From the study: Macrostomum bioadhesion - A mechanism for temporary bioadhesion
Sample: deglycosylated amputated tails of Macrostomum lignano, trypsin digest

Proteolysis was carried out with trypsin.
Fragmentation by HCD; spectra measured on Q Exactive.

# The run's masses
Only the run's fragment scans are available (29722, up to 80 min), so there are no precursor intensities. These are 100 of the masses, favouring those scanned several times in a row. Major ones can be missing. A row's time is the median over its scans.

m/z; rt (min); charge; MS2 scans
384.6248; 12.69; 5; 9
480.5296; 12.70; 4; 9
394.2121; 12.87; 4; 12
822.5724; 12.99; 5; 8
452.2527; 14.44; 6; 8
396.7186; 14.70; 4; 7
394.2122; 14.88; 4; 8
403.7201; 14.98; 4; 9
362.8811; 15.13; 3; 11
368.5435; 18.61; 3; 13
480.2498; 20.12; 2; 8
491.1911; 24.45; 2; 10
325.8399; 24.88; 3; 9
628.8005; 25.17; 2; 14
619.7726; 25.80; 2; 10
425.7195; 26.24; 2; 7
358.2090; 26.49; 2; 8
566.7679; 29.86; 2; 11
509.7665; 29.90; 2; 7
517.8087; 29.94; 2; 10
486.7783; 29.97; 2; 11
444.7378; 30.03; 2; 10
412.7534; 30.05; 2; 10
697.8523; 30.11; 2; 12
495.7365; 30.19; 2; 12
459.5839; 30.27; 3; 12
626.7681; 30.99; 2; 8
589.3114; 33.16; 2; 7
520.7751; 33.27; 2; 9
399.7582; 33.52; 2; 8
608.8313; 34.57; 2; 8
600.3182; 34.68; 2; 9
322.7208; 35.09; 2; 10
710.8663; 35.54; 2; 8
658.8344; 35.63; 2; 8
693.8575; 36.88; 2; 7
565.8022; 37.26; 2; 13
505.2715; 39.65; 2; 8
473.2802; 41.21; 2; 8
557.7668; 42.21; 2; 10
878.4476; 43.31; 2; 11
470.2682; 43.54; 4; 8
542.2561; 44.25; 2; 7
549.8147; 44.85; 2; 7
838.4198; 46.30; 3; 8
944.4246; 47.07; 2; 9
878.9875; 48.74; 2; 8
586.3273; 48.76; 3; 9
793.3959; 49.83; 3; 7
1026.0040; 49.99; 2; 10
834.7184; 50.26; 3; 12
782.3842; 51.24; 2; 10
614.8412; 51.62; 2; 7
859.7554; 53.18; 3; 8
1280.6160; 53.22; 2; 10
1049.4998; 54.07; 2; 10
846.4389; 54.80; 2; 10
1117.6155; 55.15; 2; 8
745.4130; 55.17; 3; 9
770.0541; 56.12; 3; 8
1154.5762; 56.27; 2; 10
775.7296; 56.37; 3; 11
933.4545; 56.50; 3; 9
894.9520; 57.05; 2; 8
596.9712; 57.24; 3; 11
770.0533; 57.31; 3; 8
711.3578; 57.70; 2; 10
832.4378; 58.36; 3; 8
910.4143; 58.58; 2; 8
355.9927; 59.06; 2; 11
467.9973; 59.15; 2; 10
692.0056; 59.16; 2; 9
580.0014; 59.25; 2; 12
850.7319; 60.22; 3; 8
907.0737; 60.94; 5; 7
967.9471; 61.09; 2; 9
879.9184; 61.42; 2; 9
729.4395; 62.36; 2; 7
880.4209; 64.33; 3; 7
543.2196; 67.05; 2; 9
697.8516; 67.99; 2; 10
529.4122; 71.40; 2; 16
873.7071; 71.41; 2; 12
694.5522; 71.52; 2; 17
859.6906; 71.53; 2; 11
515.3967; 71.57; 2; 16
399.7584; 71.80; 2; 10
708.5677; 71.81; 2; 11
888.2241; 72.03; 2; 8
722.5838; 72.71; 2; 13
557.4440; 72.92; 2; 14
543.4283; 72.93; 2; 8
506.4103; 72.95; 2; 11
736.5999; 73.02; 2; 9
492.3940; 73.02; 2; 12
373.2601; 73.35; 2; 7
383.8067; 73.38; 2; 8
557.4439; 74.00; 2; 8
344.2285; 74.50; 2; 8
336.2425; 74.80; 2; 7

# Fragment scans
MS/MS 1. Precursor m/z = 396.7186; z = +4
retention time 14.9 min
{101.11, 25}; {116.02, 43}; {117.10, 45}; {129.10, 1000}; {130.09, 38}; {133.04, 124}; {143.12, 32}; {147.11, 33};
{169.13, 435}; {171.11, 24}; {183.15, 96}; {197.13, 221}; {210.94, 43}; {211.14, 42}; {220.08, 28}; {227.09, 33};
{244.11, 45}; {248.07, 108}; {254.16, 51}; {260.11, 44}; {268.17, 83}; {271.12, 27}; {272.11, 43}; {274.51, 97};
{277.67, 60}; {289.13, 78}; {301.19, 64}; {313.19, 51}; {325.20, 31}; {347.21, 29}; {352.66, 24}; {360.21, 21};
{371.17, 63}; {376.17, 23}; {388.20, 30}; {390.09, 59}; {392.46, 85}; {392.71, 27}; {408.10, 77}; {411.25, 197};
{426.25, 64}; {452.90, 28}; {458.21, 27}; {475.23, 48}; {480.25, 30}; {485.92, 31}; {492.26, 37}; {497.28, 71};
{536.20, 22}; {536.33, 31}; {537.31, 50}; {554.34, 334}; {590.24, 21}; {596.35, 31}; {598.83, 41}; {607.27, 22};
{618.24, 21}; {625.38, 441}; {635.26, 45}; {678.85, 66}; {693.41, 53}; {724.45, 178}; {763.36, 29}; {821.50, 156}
Fragment ions:
mz,ion
101.11,a1
129.10,y1-H2O
130.09,y1-NH3
133.04,imm(C(cam))
143.12,internal VA-CO
147.11,y1
169.13,internal PV-CO
171.11,internal VA
197.13,internal PV
211.14,b2-NH3
220.08,internal C[+57.0215]S-CO
248.07,internal C[+57.0215]S
254.16,internal PR
260.11,internal VC[+57.0215]
268.17,internal PVA
274.51,y8 3+
277.67,y5 2+
289.13,internal C[+57.0215]K
301.19,y3
313.19,y6 2+
325.20,internal APR
360.21,a3
371.17,b3-NH3
376.17,internal SC[+57.0215]K
388.20,b3
390.09,internal C[+57.0215]SC[+57.0215]-H2O
392.46,precursor-NH3 4+
392.71,precursor-NH3 4+ M+1
408.10,internal C[+57.0215]SC[+57.0215]
411.25,y8 2+
452.90,y12 3+
458.21,b4-NH3
475.23,b4
480.25,b8 2+
485.92,y13 3+
536.20,internal C[+57.0215]SC[+57.0215]K
537.31,y5-NH3
554.34,y5
598.83,y11 2+
607.27,a5
618.24,b5-NH3
625.38,y6
635.26,b5
678.85,y12 2+
724.45,y7
763.36,b6
821.50,y8
Call: KVC[+57.0215]SC[+57.0215]KPVAPRPGK, probability 0.99
From: VWFA domain-containing protein (BOX15_Mlig028212g1, A0A267GD50)

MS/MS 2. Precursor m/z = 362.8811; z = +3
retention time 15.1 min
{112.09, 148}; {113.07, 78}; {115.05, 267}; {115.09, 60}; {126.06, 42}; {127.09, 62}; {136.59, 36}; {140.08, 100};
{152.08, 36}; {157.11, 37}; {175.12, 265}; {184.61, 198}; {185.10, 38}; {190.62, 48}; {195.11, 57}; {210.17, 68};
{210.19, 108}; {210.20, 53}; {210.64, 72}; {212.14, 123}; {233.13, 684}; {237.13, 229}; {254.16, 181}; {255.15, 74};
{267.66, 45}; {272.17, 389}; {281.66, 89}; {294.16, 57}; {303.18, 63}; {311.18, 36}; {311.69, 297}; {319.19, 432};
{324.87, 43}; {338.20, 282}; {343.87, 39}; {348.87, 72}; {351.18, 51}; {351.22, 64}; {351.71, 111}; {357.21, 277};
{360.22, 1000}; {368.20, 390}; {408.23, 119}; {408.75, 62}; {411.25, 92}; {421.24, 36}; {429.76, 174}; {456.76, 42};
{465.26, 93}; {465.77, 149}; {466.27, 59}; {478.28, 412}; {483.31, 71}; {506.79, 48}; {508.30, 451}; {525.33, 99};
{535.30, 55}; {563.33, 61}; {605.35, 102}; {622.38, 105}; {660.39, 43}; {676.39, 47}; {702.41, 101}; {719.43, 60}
Fragment ions:
mz,ion
112.09,imm(R-NH3)
115.05,b2
136.59,y2 2+
157.11,y1-H2O
175.12,y1
184.61,b4 2+
195.11,internal PP
233.13,b5 2+
254.16,y2-H2O
255.15,y2-NH3
272.17,y2
281.66,b6 2+
303.18,y5-NH3 2+
311.18,internal GPR
311.69,y5 2+
324.87,y8 3+
343.87,y9 3+
351.18,b4-NH3
351.22,internal PRP
351.71,y6-NH3 2+
357.21,precursor-NH3 3+
360.22,y6 2+
368.20,b4
408.23,b8 2+
411.25,y3-NH3
429.76,y7-NH3 2+
456.76,b9 2+
465.26,b5
478.28,y8-NH3 2+
506.79,y9-NH3 2+
508.30,y4-NH3
525.33,y4
605.35,y5-NH3
622.38,y5
702.41,y6-NH3
719.43,y6
Call: GGPRPPPRPR, probability 0.99
From: VWFA domain-containing protein (BOX15_Mlig025149g2, A0A267H255)

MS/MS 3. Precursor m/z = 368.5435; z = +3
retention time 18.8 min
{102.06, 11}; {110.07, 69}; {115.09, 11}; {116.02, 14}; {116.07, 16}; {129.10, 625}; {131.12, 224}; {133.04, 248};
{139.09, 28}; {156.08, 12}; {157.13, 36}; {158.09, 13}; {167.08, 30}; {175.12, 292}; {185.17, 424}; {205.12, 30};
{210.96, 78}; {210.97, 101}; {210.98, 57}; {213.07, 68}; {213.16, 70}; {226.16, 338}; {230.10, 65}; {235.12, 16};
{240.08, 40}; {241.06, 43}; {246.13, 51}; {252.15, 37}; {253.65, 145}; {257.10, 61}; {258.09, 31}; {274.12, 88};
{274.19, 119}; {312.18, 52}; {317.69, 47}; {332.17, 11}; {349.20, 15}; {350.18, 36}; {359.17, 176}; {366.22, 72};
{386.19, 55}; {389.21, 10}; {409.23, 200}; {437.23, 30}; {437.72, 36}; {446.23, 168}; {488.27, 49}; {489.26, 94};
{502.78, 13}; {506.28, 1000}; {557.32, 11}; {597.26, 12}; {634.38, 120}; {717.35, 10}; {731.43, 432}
Fragment ions:
mz,ion
110.07,imm(H)
133.04,imm(C(cam))
158.09,y1-NH3
175.12,y1
185.17,a2
205.12,y3 2+
213.16,b2
226.16,internal PK
230.10,internal C[+57.0215]P-CO
235.12,internal PH
246.13,internal LC[+57.0215]-CO
253.65,y4 2+
258.09,internal C[+57.0215]P
274.12,internal LC[+57.0215]
312.18,y2
317.69,y5 2+
332.17,internal PPH
366.22,y6 2+
386.19,internal C[+57.0215]PK
409.23,y3
437.72,y7-NH3 2+
446.23,y7 2+
488.27,y4-H2O
489.26,y4-NH3
502.78,y8 2+
506.28,y4
557.32,internal PKPPH
634.38,y5
731.43,y6
Call: VLC[+57.0215]PKPPHR, probability 0.99
From: VWFA domain-containing protein (A0A1I8JFZ9)

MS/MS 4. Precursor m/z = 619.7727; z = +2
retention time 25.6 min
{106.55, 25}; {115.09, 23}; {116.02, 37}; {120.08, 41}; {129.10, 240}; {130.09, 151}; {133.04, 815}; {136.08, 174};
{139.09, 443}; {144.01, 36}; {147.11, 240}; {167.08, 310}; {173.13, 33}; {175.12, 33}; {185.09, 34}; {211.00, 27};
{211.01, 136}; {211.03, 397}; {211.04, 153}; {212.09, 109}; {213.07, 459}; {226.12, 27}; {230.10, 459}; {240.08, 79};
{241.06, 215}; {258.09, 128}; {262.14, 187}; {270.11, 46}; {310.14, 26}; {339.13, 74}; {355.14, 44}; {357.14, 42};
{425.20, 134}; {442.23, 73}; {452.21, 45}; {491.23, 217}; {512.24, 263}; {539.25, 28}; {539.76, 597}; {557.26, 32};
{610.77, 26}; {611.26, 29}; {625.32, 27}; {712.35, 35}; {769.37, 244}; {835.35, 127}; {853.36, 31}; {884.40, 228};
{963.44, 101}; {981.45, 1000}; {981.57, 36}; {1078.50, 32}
Fragment ions:
mz,ion
129.10,y1-H2O
130.09,y1-NH3
133.04,a1
136.08,imm(Y)
147.11,y1
230.10,a2
240.08,b2-H2O
258.09,b2
262.14,y2
270.11,internal PDG
310.14,internal PPD
355.14,b3
357.14,internal PDGS
425.20,y3
491.23,y9 2+
512.24,y4
539.76,y10 2+
557.26,internal PDGSLS
610.77,precursor-H2O 2+
611.26,precursor-NH3 2+
625.32,y5
712.35,y6
769.37,y7
884.40,y8
963.44,y9-H2O
981.45,y9
1078.50,y10
Call: C[+57.0215]PPDGSLSYDK, probability 0.99
From: Uncharacterized protein (BOX15_Mlig031165g1, A0A267DNS2)

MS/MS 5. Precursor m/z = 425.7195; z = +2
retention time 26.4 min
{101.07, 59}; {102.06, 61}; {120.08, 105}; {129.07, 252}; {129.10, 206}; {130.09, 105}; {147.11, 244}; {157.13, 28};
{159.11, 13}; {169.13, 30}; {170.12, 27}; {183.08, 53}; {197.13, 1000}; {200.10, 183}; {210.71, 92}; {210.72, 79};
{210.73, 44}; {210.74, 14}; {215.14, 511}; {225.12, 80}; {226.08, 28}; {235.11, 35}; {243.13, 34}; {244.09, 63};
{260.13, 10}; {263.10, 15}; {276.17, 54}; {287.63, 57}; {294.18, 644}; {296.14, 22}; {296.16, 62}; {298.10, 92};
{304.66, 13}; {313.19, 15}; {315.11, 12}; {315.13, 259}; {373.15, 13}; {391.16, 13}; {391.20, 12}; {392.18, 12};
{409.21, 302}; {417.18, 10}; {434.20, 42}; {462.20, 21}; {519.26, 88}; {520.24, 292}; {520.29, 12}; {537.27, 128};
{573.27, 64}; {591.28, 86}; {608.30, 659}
Fragment ions:
mz,ion
101.07,imm(Q)
102.06,a1
120.08,imm(F)
129.10,y1-H2O
130.09,y1-NH3
147.11,y1
200.10,internal AQ
215.14,a2
225.12,b2-H2O
235.11,internal DF-CO
243.13,b2
244.09,internal QD
260.13,y4-H2O 2+
263.10,internal DF
276.17,y2-H2O
294.18,y2
296.14,y5-NH3 2+
296.16,b3-H2O
304.66,y5 2+
313.19,internal IAQ
315.13,internal AQD
391.16,internal QDF
391.20,y3-H2O
392.18,y3-NH3
409.21,y3
462.20,internal AQDF
519.26,y4-H2O
520.24,y4-NH3
537.27,y4
591.28,y5-NH3
608.30,y5
Call: EIAQDFK, probability 0.99
From: Histone H3 (BOX15_Mlig007297g1, A0A267ER72)

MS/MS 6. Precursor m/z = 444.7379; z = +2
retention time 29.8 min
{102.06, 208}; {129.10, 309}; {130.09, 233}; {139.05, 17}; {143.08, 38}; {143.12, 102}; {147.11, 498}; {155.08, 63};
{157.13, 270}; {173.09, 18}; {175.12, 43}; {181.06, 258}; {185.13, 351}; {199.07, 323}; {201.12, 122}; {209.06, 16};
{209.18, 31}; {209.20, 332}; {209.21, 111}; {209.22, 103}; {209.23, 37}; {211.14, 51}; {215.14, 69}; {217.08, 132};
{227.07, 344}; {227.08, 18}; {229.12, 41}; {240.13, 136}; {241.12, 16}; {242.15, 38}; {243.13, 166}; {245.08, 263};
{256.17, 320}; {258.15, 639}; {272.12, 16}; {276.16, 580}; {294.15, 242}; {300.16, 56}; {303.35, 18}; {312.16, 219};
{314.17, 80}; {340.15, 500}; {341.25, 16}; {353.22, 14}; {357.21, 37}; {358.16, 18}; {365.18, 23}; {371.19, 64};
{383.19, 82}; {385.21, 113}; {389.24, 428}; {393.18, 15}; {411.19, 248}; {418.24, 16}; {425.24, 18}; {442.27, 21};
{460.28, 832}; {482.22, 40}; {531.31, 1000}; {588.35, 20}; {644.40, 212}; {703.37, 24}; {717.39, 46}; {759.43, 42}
Fragment ions:
mz,ion
102.06,a1
129.10,y1-H2O
130.09,y1-NH3
143.08,internal AA
147.11,y1
157.13,internal LA-CO
185.13,internal LA
201.12,internal DL-CO
215.14,internal LE-CO
217.08,a2
227.07,b2-H2O
229.12,internal DL
243.13,internal LE
245.08,b2
256.17,internal LAA
258.15,y2-H2O
276.16,y2
300.16,internal DLA
314.17,internal ALE
340.15,b3-H2O
358.16,b3
371.19,internal DLAA
385.21,internal AALE
389.24,y3
411.19,b4-H2O
442.27,y4-H2O
460.28,y4
482.22,b5-H2O
531.31,y5
644.40,y6
759.43,y7
Call: EDLAALEK, probability 0.99
From: Tubulin alpha chain (BOX15_Mlig020414g1, A0A267EEU7)

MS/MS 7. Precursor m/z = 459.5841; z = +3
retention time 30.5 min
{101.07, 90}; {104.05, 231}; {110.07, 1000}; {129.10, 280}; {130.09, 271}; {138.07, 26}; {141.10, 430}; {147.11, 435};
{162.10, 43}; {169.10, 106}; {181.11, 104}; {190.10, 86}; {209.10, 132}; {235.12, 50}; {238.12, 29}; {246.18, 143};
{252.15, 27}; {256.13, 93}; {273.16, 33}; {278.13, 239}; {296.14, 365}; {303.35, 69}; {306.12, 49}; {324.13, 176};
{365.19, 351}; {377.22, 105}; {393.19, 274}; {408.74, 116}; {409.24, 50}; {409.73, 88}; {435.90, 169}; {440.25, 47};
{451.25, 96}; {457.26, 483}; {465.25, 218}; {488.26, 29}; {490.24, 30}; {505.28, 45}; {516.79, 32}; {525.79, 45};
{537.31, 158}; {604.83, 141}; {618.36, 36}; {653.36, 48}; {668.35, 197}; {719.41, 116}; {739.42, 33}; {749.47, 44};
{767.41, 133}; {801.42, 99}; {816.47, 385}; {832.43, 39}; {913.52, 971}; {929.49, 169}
Fragment ions:
mz,ion
101.07,imm(Q)
104.05,imm(M)
110.07,imm(H)
129.10,y1-H2O
130.09,y1-NH3
141.10,a2
147.11,y1
169.10,b2
181.11,internal AH-CO
209.10,internal AH
235.12,internal HP
238.12,b3-H2O
246.18,y2
256.13,b3
278.13,internal SAH-H2O
296.14,internal SAH
377.22,y3
393.19,internal PSAH
408.74,y7 2+
409.24,internal PPTL
435.90,y12 3+
440.25,internal PTLQ
457.26,y8 2+
488.26,y4-NH3
490.24,internal PSAHP
505.28,y4
516.79,y9-H2O 2+
525.79,y9 2+
537.31,internal PPTLQ
604.83,y11 2+
618.36,y5
653.36,y12 2+
668.35,internal PPTLQM
719.41,y6
816.47,y7
913.52,y8
Call: APSAHPPTLQMVK, probability 0.99
From: H15 domain-containing protein (BOX15_Mlig032874g3, A0A267FX60)

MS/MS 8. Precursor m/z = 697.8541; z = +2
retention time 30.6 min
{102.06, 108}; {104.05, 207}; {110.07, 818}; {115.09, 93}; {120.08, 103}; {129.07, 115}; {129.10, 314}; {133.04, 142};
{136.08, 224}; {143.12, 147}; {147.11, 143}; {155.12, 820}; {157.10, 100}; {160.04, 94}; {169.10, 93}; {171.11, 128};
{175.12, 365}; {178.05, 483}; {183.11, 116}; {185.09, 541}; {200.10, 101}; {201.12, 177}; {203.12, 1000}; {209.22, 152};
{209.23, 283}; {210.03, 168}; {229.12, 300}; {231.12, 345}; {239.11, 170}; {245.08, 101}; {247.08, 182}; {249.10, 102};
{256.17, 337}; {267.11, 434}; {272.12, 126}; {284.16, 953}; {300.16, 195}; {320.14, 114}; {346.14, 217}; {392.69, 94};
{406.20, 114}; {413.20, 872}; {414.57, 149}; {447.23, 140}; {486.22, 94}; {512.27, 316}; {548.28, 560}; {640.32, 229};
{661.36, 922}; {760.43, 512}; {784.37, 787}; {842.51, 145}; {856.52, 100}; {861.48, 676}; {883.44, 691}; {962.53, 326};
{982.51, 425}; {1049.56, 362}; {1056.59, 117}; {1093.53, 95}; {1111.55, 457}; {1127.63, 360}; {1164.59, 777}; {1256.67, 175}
Fragment ions:
mz,ion
102.06,imm(E)
110.07,imm(H)
157.10,a2
175.12,y1
185.09,b2
256.17,a3
284.16,b3
300.16,internal AVE
392.69,y8 2+
406.20,y4
413.20,b4
512.27,b5
640.32,y6
784.37,y8
883.44,y9
982.51,y10
1093.53,y11-H2O
1111.55,y11
Call: [+42.0106]-AAVEVVSGPHSGSR, probability 0.99
From: 26S proteasome regulatory subunit 8 (BOX15_Mlig029540g1, A0A267EKD9)

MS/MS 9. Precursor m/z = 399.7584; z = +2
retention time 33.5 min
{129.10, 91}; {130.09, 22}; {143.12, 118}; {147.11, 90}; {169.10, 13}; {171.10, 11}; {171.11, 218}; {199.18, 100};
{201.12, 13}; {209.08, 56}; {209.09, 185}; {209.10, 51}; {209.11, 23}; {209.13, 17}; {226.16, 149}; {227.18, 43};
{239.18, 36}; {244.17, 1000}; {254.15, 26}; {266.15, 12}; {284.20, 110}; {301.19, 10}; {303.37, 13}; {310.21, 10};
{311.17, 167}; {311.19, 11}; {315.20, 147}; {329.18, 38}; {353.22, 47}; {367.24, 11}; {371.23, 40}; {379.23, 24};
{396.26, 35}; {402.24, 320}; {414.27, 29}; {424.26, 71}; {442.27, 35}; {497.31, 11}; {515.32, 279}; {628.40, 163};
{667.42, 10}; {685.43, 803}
Fragment ions:
mz,ion
129.10,y1-H2O
130.09,y1-NH3
143.12,a2
147.11,y1
171.11,b2
226.16,y2-H2O
244.17,y2
254.15,b3-H2O
284.20,internal LIG
301.19,y3
367.24,b4-H2O
396.26,y4-H2O
414.27,y4
628.40,y6
Call: GLTLIGPK, probability 0.55; alternatively GLLTIGPK, probability 0.35; alternatively LGTLIGPK, probability 0.10
Two adjacent residues could be the other way round.
From: mitogen-activated protein kinase kinase (A0A1I8J156), if the peptide is right

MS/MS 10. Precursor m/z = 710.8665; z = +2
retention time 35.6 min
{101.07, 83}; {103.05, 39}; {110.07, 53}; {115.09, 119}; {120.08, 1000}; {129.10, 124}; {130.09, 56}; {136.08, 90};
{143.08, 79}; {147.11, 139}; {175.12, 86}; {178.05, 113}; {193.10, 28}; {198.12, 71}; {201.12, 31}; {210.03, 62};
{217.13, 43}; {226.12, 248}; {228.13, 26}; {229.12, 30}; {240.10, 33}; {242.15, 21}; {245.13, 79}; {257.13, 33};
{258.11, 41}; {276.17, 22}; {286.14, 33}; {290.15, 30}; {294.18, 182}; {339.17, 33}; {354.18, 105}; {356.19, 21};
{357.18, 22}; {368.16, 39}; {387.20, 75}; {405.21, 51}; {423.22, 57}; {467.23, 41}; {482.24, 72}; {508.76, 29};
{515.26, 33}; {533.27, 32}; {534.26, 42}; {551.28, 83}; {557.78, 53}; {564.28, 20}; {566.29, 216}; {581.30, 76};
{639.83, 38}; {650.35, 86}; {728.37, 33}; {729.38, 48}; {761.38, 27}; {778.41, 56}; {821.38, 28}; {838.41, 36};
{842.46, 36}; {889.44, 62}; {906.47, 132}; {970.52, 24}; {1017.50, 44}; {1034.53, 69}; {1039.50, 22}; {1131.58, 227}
Fragment ions:
mz,ion
101.07,imm(Q)
115.09,a2
120.08,imm(F)
129.10,y1-H2O
130.09,y1-NH3
143.08,b2
147.11,y1
198.12,internal PQ-CO
217.13,internal FP-CO
226.12,internal PQ
228.13,internal QV
240.10,internal QE-H2O
245.13,internal FP
257.13,internal QQ
258.11,internal QE
276.17,y2-H2O
290.15,b3
294.18,y2
339.17,internal VQE-H2O
354.18,internal PQQ
356.19,internal QQV
357.18,internal VQE
387.20,b4
405.21,y3-H2O
423.22,y3
482.24,internal PQQQ
508.76,y8-H2O 2+
515.26,b5
533.27,y4-H2O
534.26,y4-NH3
551.28,y4
557.78,y9-NH3 2+
566.29,y9 2+
581.30,internal PQQQV
639.83,y10 2+
650.35,y5
761.38,y6-NH3
778.41,y6
889.44,y7-NH3
906.47,y7
1017.50,y8-NH3
1034.53,y8
1131.58,y9
Call: AAFPQQQVQEFK, probability 0.99
From: Uncharacterized protein (BOX15_Mlig010589g1, A0A267DI56)

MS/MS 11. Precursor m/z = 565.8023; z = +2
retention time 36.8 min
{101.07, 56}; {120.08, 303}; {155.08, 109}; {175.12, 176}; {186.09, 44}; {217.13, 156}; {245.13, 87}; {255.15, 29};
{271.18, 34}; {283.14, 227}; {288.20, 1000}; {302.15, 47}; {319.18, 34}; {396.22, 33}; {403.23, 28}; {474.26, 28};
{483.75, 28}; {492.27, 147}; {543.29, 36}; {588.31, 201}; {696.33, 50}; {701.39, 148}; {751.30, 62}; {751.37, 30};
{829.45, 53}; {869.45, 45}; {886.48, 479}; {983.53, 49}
Fragment ions:
mz,ion
101.07,imm(Q)
120.08,imm(F)
155.08,internal PG
175.12,y1
186.09,internal GQ
217.13,a2
245.13,b2
271.18,y2-NH3
283.14,internal PGQ
288.20,y2
302.15,b3
396.22,internal PGQL
403.23,y3
474.26,y4
483.75,y9-NH3 2+
492.27,y9 2+
543.29,b5
588.31,y5
701.39,y6
829.45,y7
869.45,y8-NH3
886.48,y8
983.53,y9
Call: FPGQLNADLR, probability 0.99
From: Tubulin beta chain (A0A1I8FZR8)

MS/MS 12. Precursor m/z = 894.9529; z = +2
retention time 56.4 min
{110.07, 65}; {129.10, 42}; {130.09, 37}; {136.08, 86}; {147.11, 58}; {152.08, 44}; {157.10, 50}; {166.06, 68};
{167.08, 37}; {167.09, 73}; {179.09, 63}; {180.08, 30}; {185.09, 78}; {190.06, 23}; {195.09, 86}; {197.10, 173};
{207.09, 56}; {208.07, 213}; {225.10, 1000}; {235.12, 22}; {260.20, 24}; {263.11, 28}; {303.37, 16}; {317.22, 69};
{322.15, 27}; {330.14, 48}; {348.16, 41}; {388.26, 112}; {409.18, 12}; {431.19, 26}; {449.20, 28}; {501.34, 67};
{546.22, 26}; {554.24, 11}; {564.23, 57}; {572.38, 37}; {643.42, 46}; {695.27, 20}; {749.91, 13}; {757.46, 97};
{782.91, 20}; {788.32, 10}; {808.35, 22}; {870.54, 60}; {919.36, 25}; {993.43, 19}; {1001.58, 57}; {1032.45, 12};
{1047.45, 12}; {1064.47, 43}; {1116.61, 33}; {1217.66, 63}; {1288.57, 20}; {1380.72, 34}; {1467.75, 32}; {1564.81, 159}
Fragment ions:
mz,ion
110.07,imm(H)
129.10,y1-H2O
130.09,y1-NH3
136.08,imm(Y)
147.11,y1
157.10,internal PS-CO
167.08,internal PS-H2O
185.09,internal PS
197.10,a2
207.09,b2-H2O
225.10,b2
235.12,internal HP
260.20,y2
317.22,y3
322.15,b3
330.14,internal PSY-H2O
348.16,internal PSY
388.26,y4
409.18,b4
449.20,internal PSYT
501.34,y5
554.24,b5-H2O
564.23,internal PSYTD
572.38,y6
643.42,y7
695.27,internal PSYTDM
757.46,y8
782.91,y15 2+
788.32,b7
870.54,y9
919.36,b8
1001.58,y10
1032.45,b9
1116.61,y11
1217.66,y12
1288.57,b12
1380.72,y13
1467.75,y14
1564.81,y15
Call: SHPSYTDMINAAIAGLK, probability 0.99
From: H15 domain-containing protein (A0A1I8IAY8)

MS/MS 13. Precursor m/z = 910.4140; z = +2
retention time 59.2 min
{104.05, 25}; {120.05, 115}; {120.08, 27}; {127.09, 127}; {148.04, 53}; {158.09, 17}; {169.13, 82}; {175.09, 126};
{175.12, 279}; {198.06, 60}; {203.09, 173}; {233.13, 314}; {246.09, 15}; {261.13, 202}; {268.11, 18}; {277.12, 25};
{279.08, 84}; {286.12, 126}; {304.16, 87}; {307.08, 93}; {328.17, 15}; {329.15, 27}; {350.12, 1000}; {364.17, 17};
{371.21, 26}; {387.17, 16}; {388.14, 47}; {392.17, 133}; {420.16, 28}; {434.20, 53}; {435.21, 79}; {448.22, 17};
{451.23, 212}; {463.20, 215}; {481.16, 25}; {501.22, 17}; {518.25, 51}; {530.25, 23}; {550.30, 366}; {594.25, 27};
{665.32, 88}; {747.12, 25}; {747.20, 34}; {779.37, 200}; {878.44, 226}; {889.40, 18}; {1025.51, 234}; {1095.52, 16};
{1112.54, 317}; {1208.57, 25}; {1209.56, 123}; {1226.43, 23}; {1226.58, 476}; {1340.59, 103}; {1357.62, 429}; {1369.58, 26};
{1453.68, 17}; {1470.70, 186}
Fragment ions:
mz,ion
104.05,imm(M)
120.08,imm(F)
158.09,y1-NH3
175.09,a2
175.12,y1
203.09,b2
233.13,internal M[+15.9949]I-CO
246.09,internal MN
261.13,internal M[+15.9949]I
277.12,internal FE
279.08,internal MM[+15.9949]
286.12,b3-CH4SO
304.16,y2
329.15,internal VND
350.12,b3
392.17,internal MM[+15.9949]I
434.20,y3-NH3
435.21,a4
448.22,internal NSFV
451.23,y3
463.20,b4
530.25,b5-CH4SO
550.30,y4
594.25,b5
665.32,y5
779.37,y6
878.44,y7
1025.51,y8
1095.52,y9-NH3
1112.54,y9
1208.57,y10-H2O
1209.56,y10-NH3
1226.58,y10
1340.59,y11-NH3
1357.62,y11
1453.68,y12-NH3
1470.70,y12
Call: AMM[+15.9949]IMNSFVNDVFER, probability 0.98
From: Histone H2B (A0A1I8IDS8)

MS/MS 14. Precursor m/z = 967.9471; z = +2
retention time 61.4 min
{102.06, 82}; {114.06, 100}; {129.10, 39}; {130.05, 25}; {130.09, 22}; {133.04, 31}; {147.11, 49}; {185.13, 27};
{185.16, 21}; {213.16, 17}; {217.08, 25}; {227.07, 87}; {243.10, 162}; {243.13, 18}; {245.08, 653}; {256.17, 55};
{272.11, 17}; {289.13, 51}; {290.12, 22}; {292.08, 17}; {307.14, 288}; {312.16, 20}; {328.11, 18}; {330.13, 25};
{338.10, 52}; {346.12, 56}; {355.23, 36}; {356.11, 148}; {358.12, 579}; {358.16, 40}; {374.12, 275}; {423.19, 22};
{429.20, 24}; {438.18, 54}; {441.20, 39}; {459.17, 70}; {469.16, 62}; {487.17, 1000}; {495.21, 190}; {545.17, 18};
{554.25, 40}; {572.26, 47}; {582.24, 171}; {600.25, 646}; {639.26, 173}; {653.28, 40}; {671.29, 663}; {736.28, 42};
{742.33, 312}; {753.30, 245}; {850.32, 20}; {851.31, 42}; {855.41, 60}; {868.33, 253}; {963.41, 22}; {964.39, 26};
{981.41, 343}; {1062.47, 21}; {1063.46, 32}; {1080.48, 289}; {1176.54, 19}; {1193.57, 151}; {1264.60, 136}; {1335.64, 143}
Fragment ions:
mz,ion
102.06,imm(E)
114.06,b1
129.10,y1-H2O
130.09,y1-NH3
133.04,imm(C(cam))
147.11,y1
185.13,internal IA
185.16,internal LV-CO
213.16,internal LV
217.08,internal ED-CO
227.07,internal ED-H2O
243.10,b2
243.13,internal EI
245.08,internal ED
256.17,internal IAA
289.13,y2-H2O
290.12,y2-NH3
292.08,internal MC[+57.0215]
307.14,y2
330.13,a3
355.23,internal AALV
356.11,internal EDE-H2O
358.12,b3
358.16,internal DEI
374.12,internal EDE
429.20,internal DEIA
438.18,y3
459.17,a4
469.16,b4-H2O
487.17,b4
495.21,y4
572.26,a5
582.24,y5
600.25,b5
639.26,y6
653.28,b6-H2O
671.29,b6
736.28,y7-NH3
742.33,b7
753.30,y7
850.32,y8-H2O
851.31,y8-NH3
855.41,b8
868.33,y8
963.41,y9-H2O
964.39,y9-NH3
981.41,y9
1062.47,y10-H2O
1063.46,y10-NH3
1080.48,y10
1176.54,y11-NH3
1193.57,y11
1264.60,y12
1335.64,y13
Call: [+42.0106]-AEDEIAALVIDNGSGMC[+57.0215]K, probability 0.99
From: a variant or close relative of Actin (BOX15_Mlig032221g1, A0A267GD08)

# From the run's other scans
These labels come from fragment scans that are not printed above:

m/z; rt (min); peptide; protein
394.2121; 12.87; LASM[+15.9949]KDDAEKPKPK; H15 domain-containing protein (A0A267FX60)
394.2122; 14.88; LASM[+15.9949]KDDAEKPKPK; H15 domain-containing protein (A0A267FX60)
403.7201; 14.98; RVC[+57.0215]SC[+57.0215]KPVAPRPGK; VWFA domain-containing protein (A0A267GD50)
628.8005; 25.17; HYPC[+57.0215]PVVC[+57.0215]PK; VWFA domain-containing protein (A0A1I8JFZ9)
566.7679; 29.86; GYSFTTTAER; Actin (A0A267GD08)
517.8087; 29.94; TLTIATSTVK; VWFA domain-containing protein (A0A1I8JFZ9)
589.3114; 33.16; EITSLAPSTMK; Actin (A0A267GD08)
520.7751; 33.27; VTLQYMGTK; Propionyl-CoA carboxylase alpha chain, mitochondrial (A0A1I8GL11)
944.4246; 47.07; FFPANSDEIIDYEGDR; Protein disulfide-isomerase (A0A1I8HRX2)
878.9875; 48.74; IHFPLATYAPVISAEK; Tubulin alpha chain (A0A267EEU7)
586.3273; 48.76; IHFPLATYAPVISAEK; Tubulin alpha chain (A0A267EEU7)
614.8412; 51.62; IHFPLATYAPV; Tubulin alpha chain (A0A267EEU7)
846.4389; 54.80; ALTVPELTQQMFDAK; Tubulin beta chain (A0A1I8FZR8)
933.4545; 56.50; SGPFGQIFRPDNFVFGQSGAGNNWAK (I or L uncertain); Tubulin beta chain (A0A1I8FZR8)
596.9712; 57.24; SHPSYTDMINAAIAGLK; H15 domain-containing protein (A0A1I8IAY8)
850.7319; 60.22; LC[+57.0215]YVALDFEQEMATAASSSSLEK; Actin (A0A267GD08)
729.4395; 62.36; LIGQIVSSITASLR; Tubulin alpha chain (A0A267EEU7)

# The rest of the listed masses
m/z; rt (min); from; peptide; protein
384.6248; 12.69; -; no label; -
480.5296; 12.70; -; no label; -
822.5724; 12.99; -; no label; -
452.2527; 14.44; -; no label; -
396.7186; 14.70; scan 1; KVC[+57.0215]SC[+57.0215]KPVAPRPGK; VWFA domain-containing protein (A0A267GD50)
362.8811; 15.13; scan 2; GGPRPPPRPR; VWFA domain-containing protein (A0A267H255)
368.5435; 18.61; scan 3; VLC[+57.0215]PKPPHR; VWFA domain-containing protein (A0A1I8JFZ9)
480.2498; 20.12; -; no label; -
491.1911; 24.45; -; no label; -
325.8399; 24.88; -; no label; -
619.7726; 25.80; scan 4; C[+57.0215]PPDGSLSYDK; Uncharacterized protein (A0A267DNS2)
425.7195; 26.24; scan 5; EIAQDFK; Histone H3 (A0A267ER72)
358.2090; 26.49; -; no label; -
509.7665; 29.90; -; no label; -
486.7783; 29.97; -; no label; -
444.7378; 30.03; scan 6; EDLAALEK; Tubulin alpha chain (A0A267EEU7)
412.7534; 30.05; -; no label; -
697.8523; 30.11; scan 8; [+42.0106]-AAVEVVSGPHSGSR; 26S proteasome regulatory subunit 8 (A0A267EKD9)
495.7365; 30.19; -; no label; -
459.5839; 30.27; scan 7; APSAHPPTLQMVK; H15 domain-containing protein (A0A267FX60)
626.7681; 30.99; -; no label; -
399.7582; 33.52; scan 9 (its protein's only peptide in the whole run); GLTLIGPK (uncertain); mitogen-activated protein kinase kinase (A0A1I8J156), if the peptide is right (rests on one peptide)
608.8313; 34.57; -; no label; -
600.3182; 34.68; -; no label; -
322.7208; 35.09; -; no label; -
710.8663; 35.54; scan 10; AAFPQQQVQEFK; Uncharacterized protein (A0A267DI56)
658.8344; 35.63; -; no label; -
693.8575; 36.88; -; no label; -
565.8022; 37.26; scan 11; FPGQLNADLR; Tubulin beta chain (A0A1I8FZR8)
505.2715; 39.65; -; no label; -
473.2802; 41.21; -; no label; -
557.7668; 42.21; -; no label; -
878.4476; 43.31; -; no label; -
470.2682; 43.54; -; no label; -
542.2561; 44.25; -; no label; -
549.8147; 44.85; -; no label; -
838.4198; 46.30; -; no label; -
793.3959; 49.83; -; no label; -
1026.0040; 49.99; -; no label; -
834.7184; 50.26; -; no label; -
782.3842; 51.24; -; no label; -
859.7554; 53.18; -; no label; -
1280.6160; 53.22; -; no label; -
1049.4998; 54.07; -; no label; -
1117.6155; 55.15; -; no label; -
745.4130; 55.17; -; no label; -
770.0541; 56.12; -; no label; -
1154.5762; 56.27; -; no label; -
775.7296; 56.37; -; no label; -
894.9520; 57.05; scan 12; SHPSYTDMINAAIAGLK; H15 domain-containing protein (A0A1I8IAY8)
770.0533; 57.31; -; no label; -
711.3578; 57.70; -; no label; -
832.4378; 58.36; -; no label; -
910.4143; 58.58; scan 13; AMM[+15.9949]IMNSFVNDVFER; Histone H2B (A0A1I8IDS8)
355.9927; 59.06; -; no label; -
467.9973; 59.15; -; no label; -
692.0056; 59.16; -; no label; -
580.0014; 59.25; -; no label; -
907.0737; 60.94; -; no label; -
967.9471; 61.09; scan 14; [+42.0106]-AEDEIAALVIDNGSGMC[+57.0215]K; a variant or close relative of Actin (A0A267GD08)
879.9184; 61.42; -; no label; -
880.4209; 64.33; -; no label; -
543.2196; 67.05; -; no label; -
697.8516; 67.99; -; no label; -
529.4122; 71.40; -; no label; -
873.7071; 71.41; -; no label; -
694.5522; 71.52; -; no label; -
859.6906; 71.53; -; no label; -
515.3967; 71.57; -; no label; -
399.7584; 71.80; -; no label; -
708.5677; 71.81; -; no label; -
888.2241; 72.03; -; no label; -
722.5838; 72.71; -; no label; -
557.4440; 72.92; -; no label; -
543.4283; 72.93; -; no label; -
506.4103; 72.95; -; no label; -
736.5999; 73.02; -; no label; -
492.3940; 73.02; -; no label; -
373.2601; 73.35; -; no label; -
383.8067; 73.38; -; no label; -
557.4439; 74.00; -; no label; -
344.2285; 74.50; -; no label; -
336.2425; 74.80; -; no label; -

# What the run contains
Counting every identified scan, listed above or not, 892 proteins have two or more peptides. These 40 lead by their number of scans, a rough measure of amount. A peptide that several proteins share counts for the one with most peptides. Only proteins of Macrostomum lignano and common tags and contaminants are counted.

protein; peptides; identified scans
Tubulin beta chain (A0A1I8FZR8); 81; 365
Paramyosin (A0A1I8JI03); 119; 341
Actin (BOX15_Mlig032221g1, A0A267GD08); 59; 281
VWFA domain-containing protein (A0A1I8JFZ9); 72; 249
Tubulin alpha chain (BOX15_Mlig020414g1, A0A267EEU7); 56; 232
Myosin heavy chain (BOX15_Mlig030327g1, A0A267EE99); 78; 222
Trypsin (P00761, Sus scrofa), a common contaminant; 19; 219
VWFA domain-containing protein (BOX15_Mlig028212g1, A0A267GD50); 45; 206
Uncharacterized protein (BOX15_Mlig010720g2, A0A267EM05); 59; 152
Vitellogenin domain-containing protein (BOX15_Mlig024341g3, A0A267GF58); 88; 132
SH3 domain-containing protein (BOX15_Mlig018154g1, A0A267GU25); 82; 130
Rootletin (A0A1I8FWZ5); 76; 125
Sodium/potassium-transporting ATPase subunit alpha (BOX15_Mlig021528g1, A0A267GWX4); 57; 107
IF rod domain-containing protein (BOX15_Mlig002432g2, A0A267DRI3); 35; 93
Heat shock protein 90 (hsp90, A0A0M4HFL9); 38; 88
Spectrin beta chain (BOX15_Mlig013263g1, A0A267FG89); 61; 85
Tr-type G domain-containing protein (A0A1I8GCB3); 40; 84
Uncharacterized protein (BOX15_Mlig007627g1, A0A267ENW8); 31; 83
Histone H2B (A0A1I8IDS8); 12; 82
H15 domain-containing protein (BOX15_Mlig032874g3, A0A267FX60); 12; 80
Major vault protein (A0A1I8JD39); 38; 79
Protein disulfide-isomerase (A0A1I8HRX2); 29; 77
BiP (A0A1I8H5I1); 32; 76
Elongation factor 1-alpha (A0A1I8GGZ6); 21; 75
Fructose-bisphosphate aldolase (A0A1I8GQU2); 24; 72
SCO-spondin (BOX15_Mlig000138g1, A0A267FNX5); 42; 70
Adenosylhomocysteinase (BOX15_Mlig007282g1, A0A267DL78); 24; 70
Malate dehydrogenase (A0A1I8HS03); 19; 69
Arginine kinase (A0A1I8I065); 21; 67
peptidylprolyl isomerase (A0A1I8I3L9); 17; 67
ATP synthase subunit alpha (A0A1I8I806); 24; 66
ATP synthase subunit beta (A0A1I8ILV0); 24; 66
Heat shock cognate 71 kDa protein (A0A1I8I9V9); 25; 64
Histone H4 (A0A1I8JLE2); 10; 63
WSC domain-containing protein (BOX15_Mlig032065g1, A0A267G580); 33; 61
Propionyl-CoA carboxylase alpha chain, mitochondrial (A0A1I8GL11); 31; 61
Calreticulin (BOX15_Mlig004264g3, A0A267FN87); 28; 61
Histone H2A (BOX15_Mlig008866g1, A0A267DYZ3); 21; 61
VWFA domain-containing protein (BOX15_Mlig025149g2, A0A267H255); 21; 59
ADP/ATP translocase (BOX15_Mlig015634g1, A0A267FYQ0); 19; 59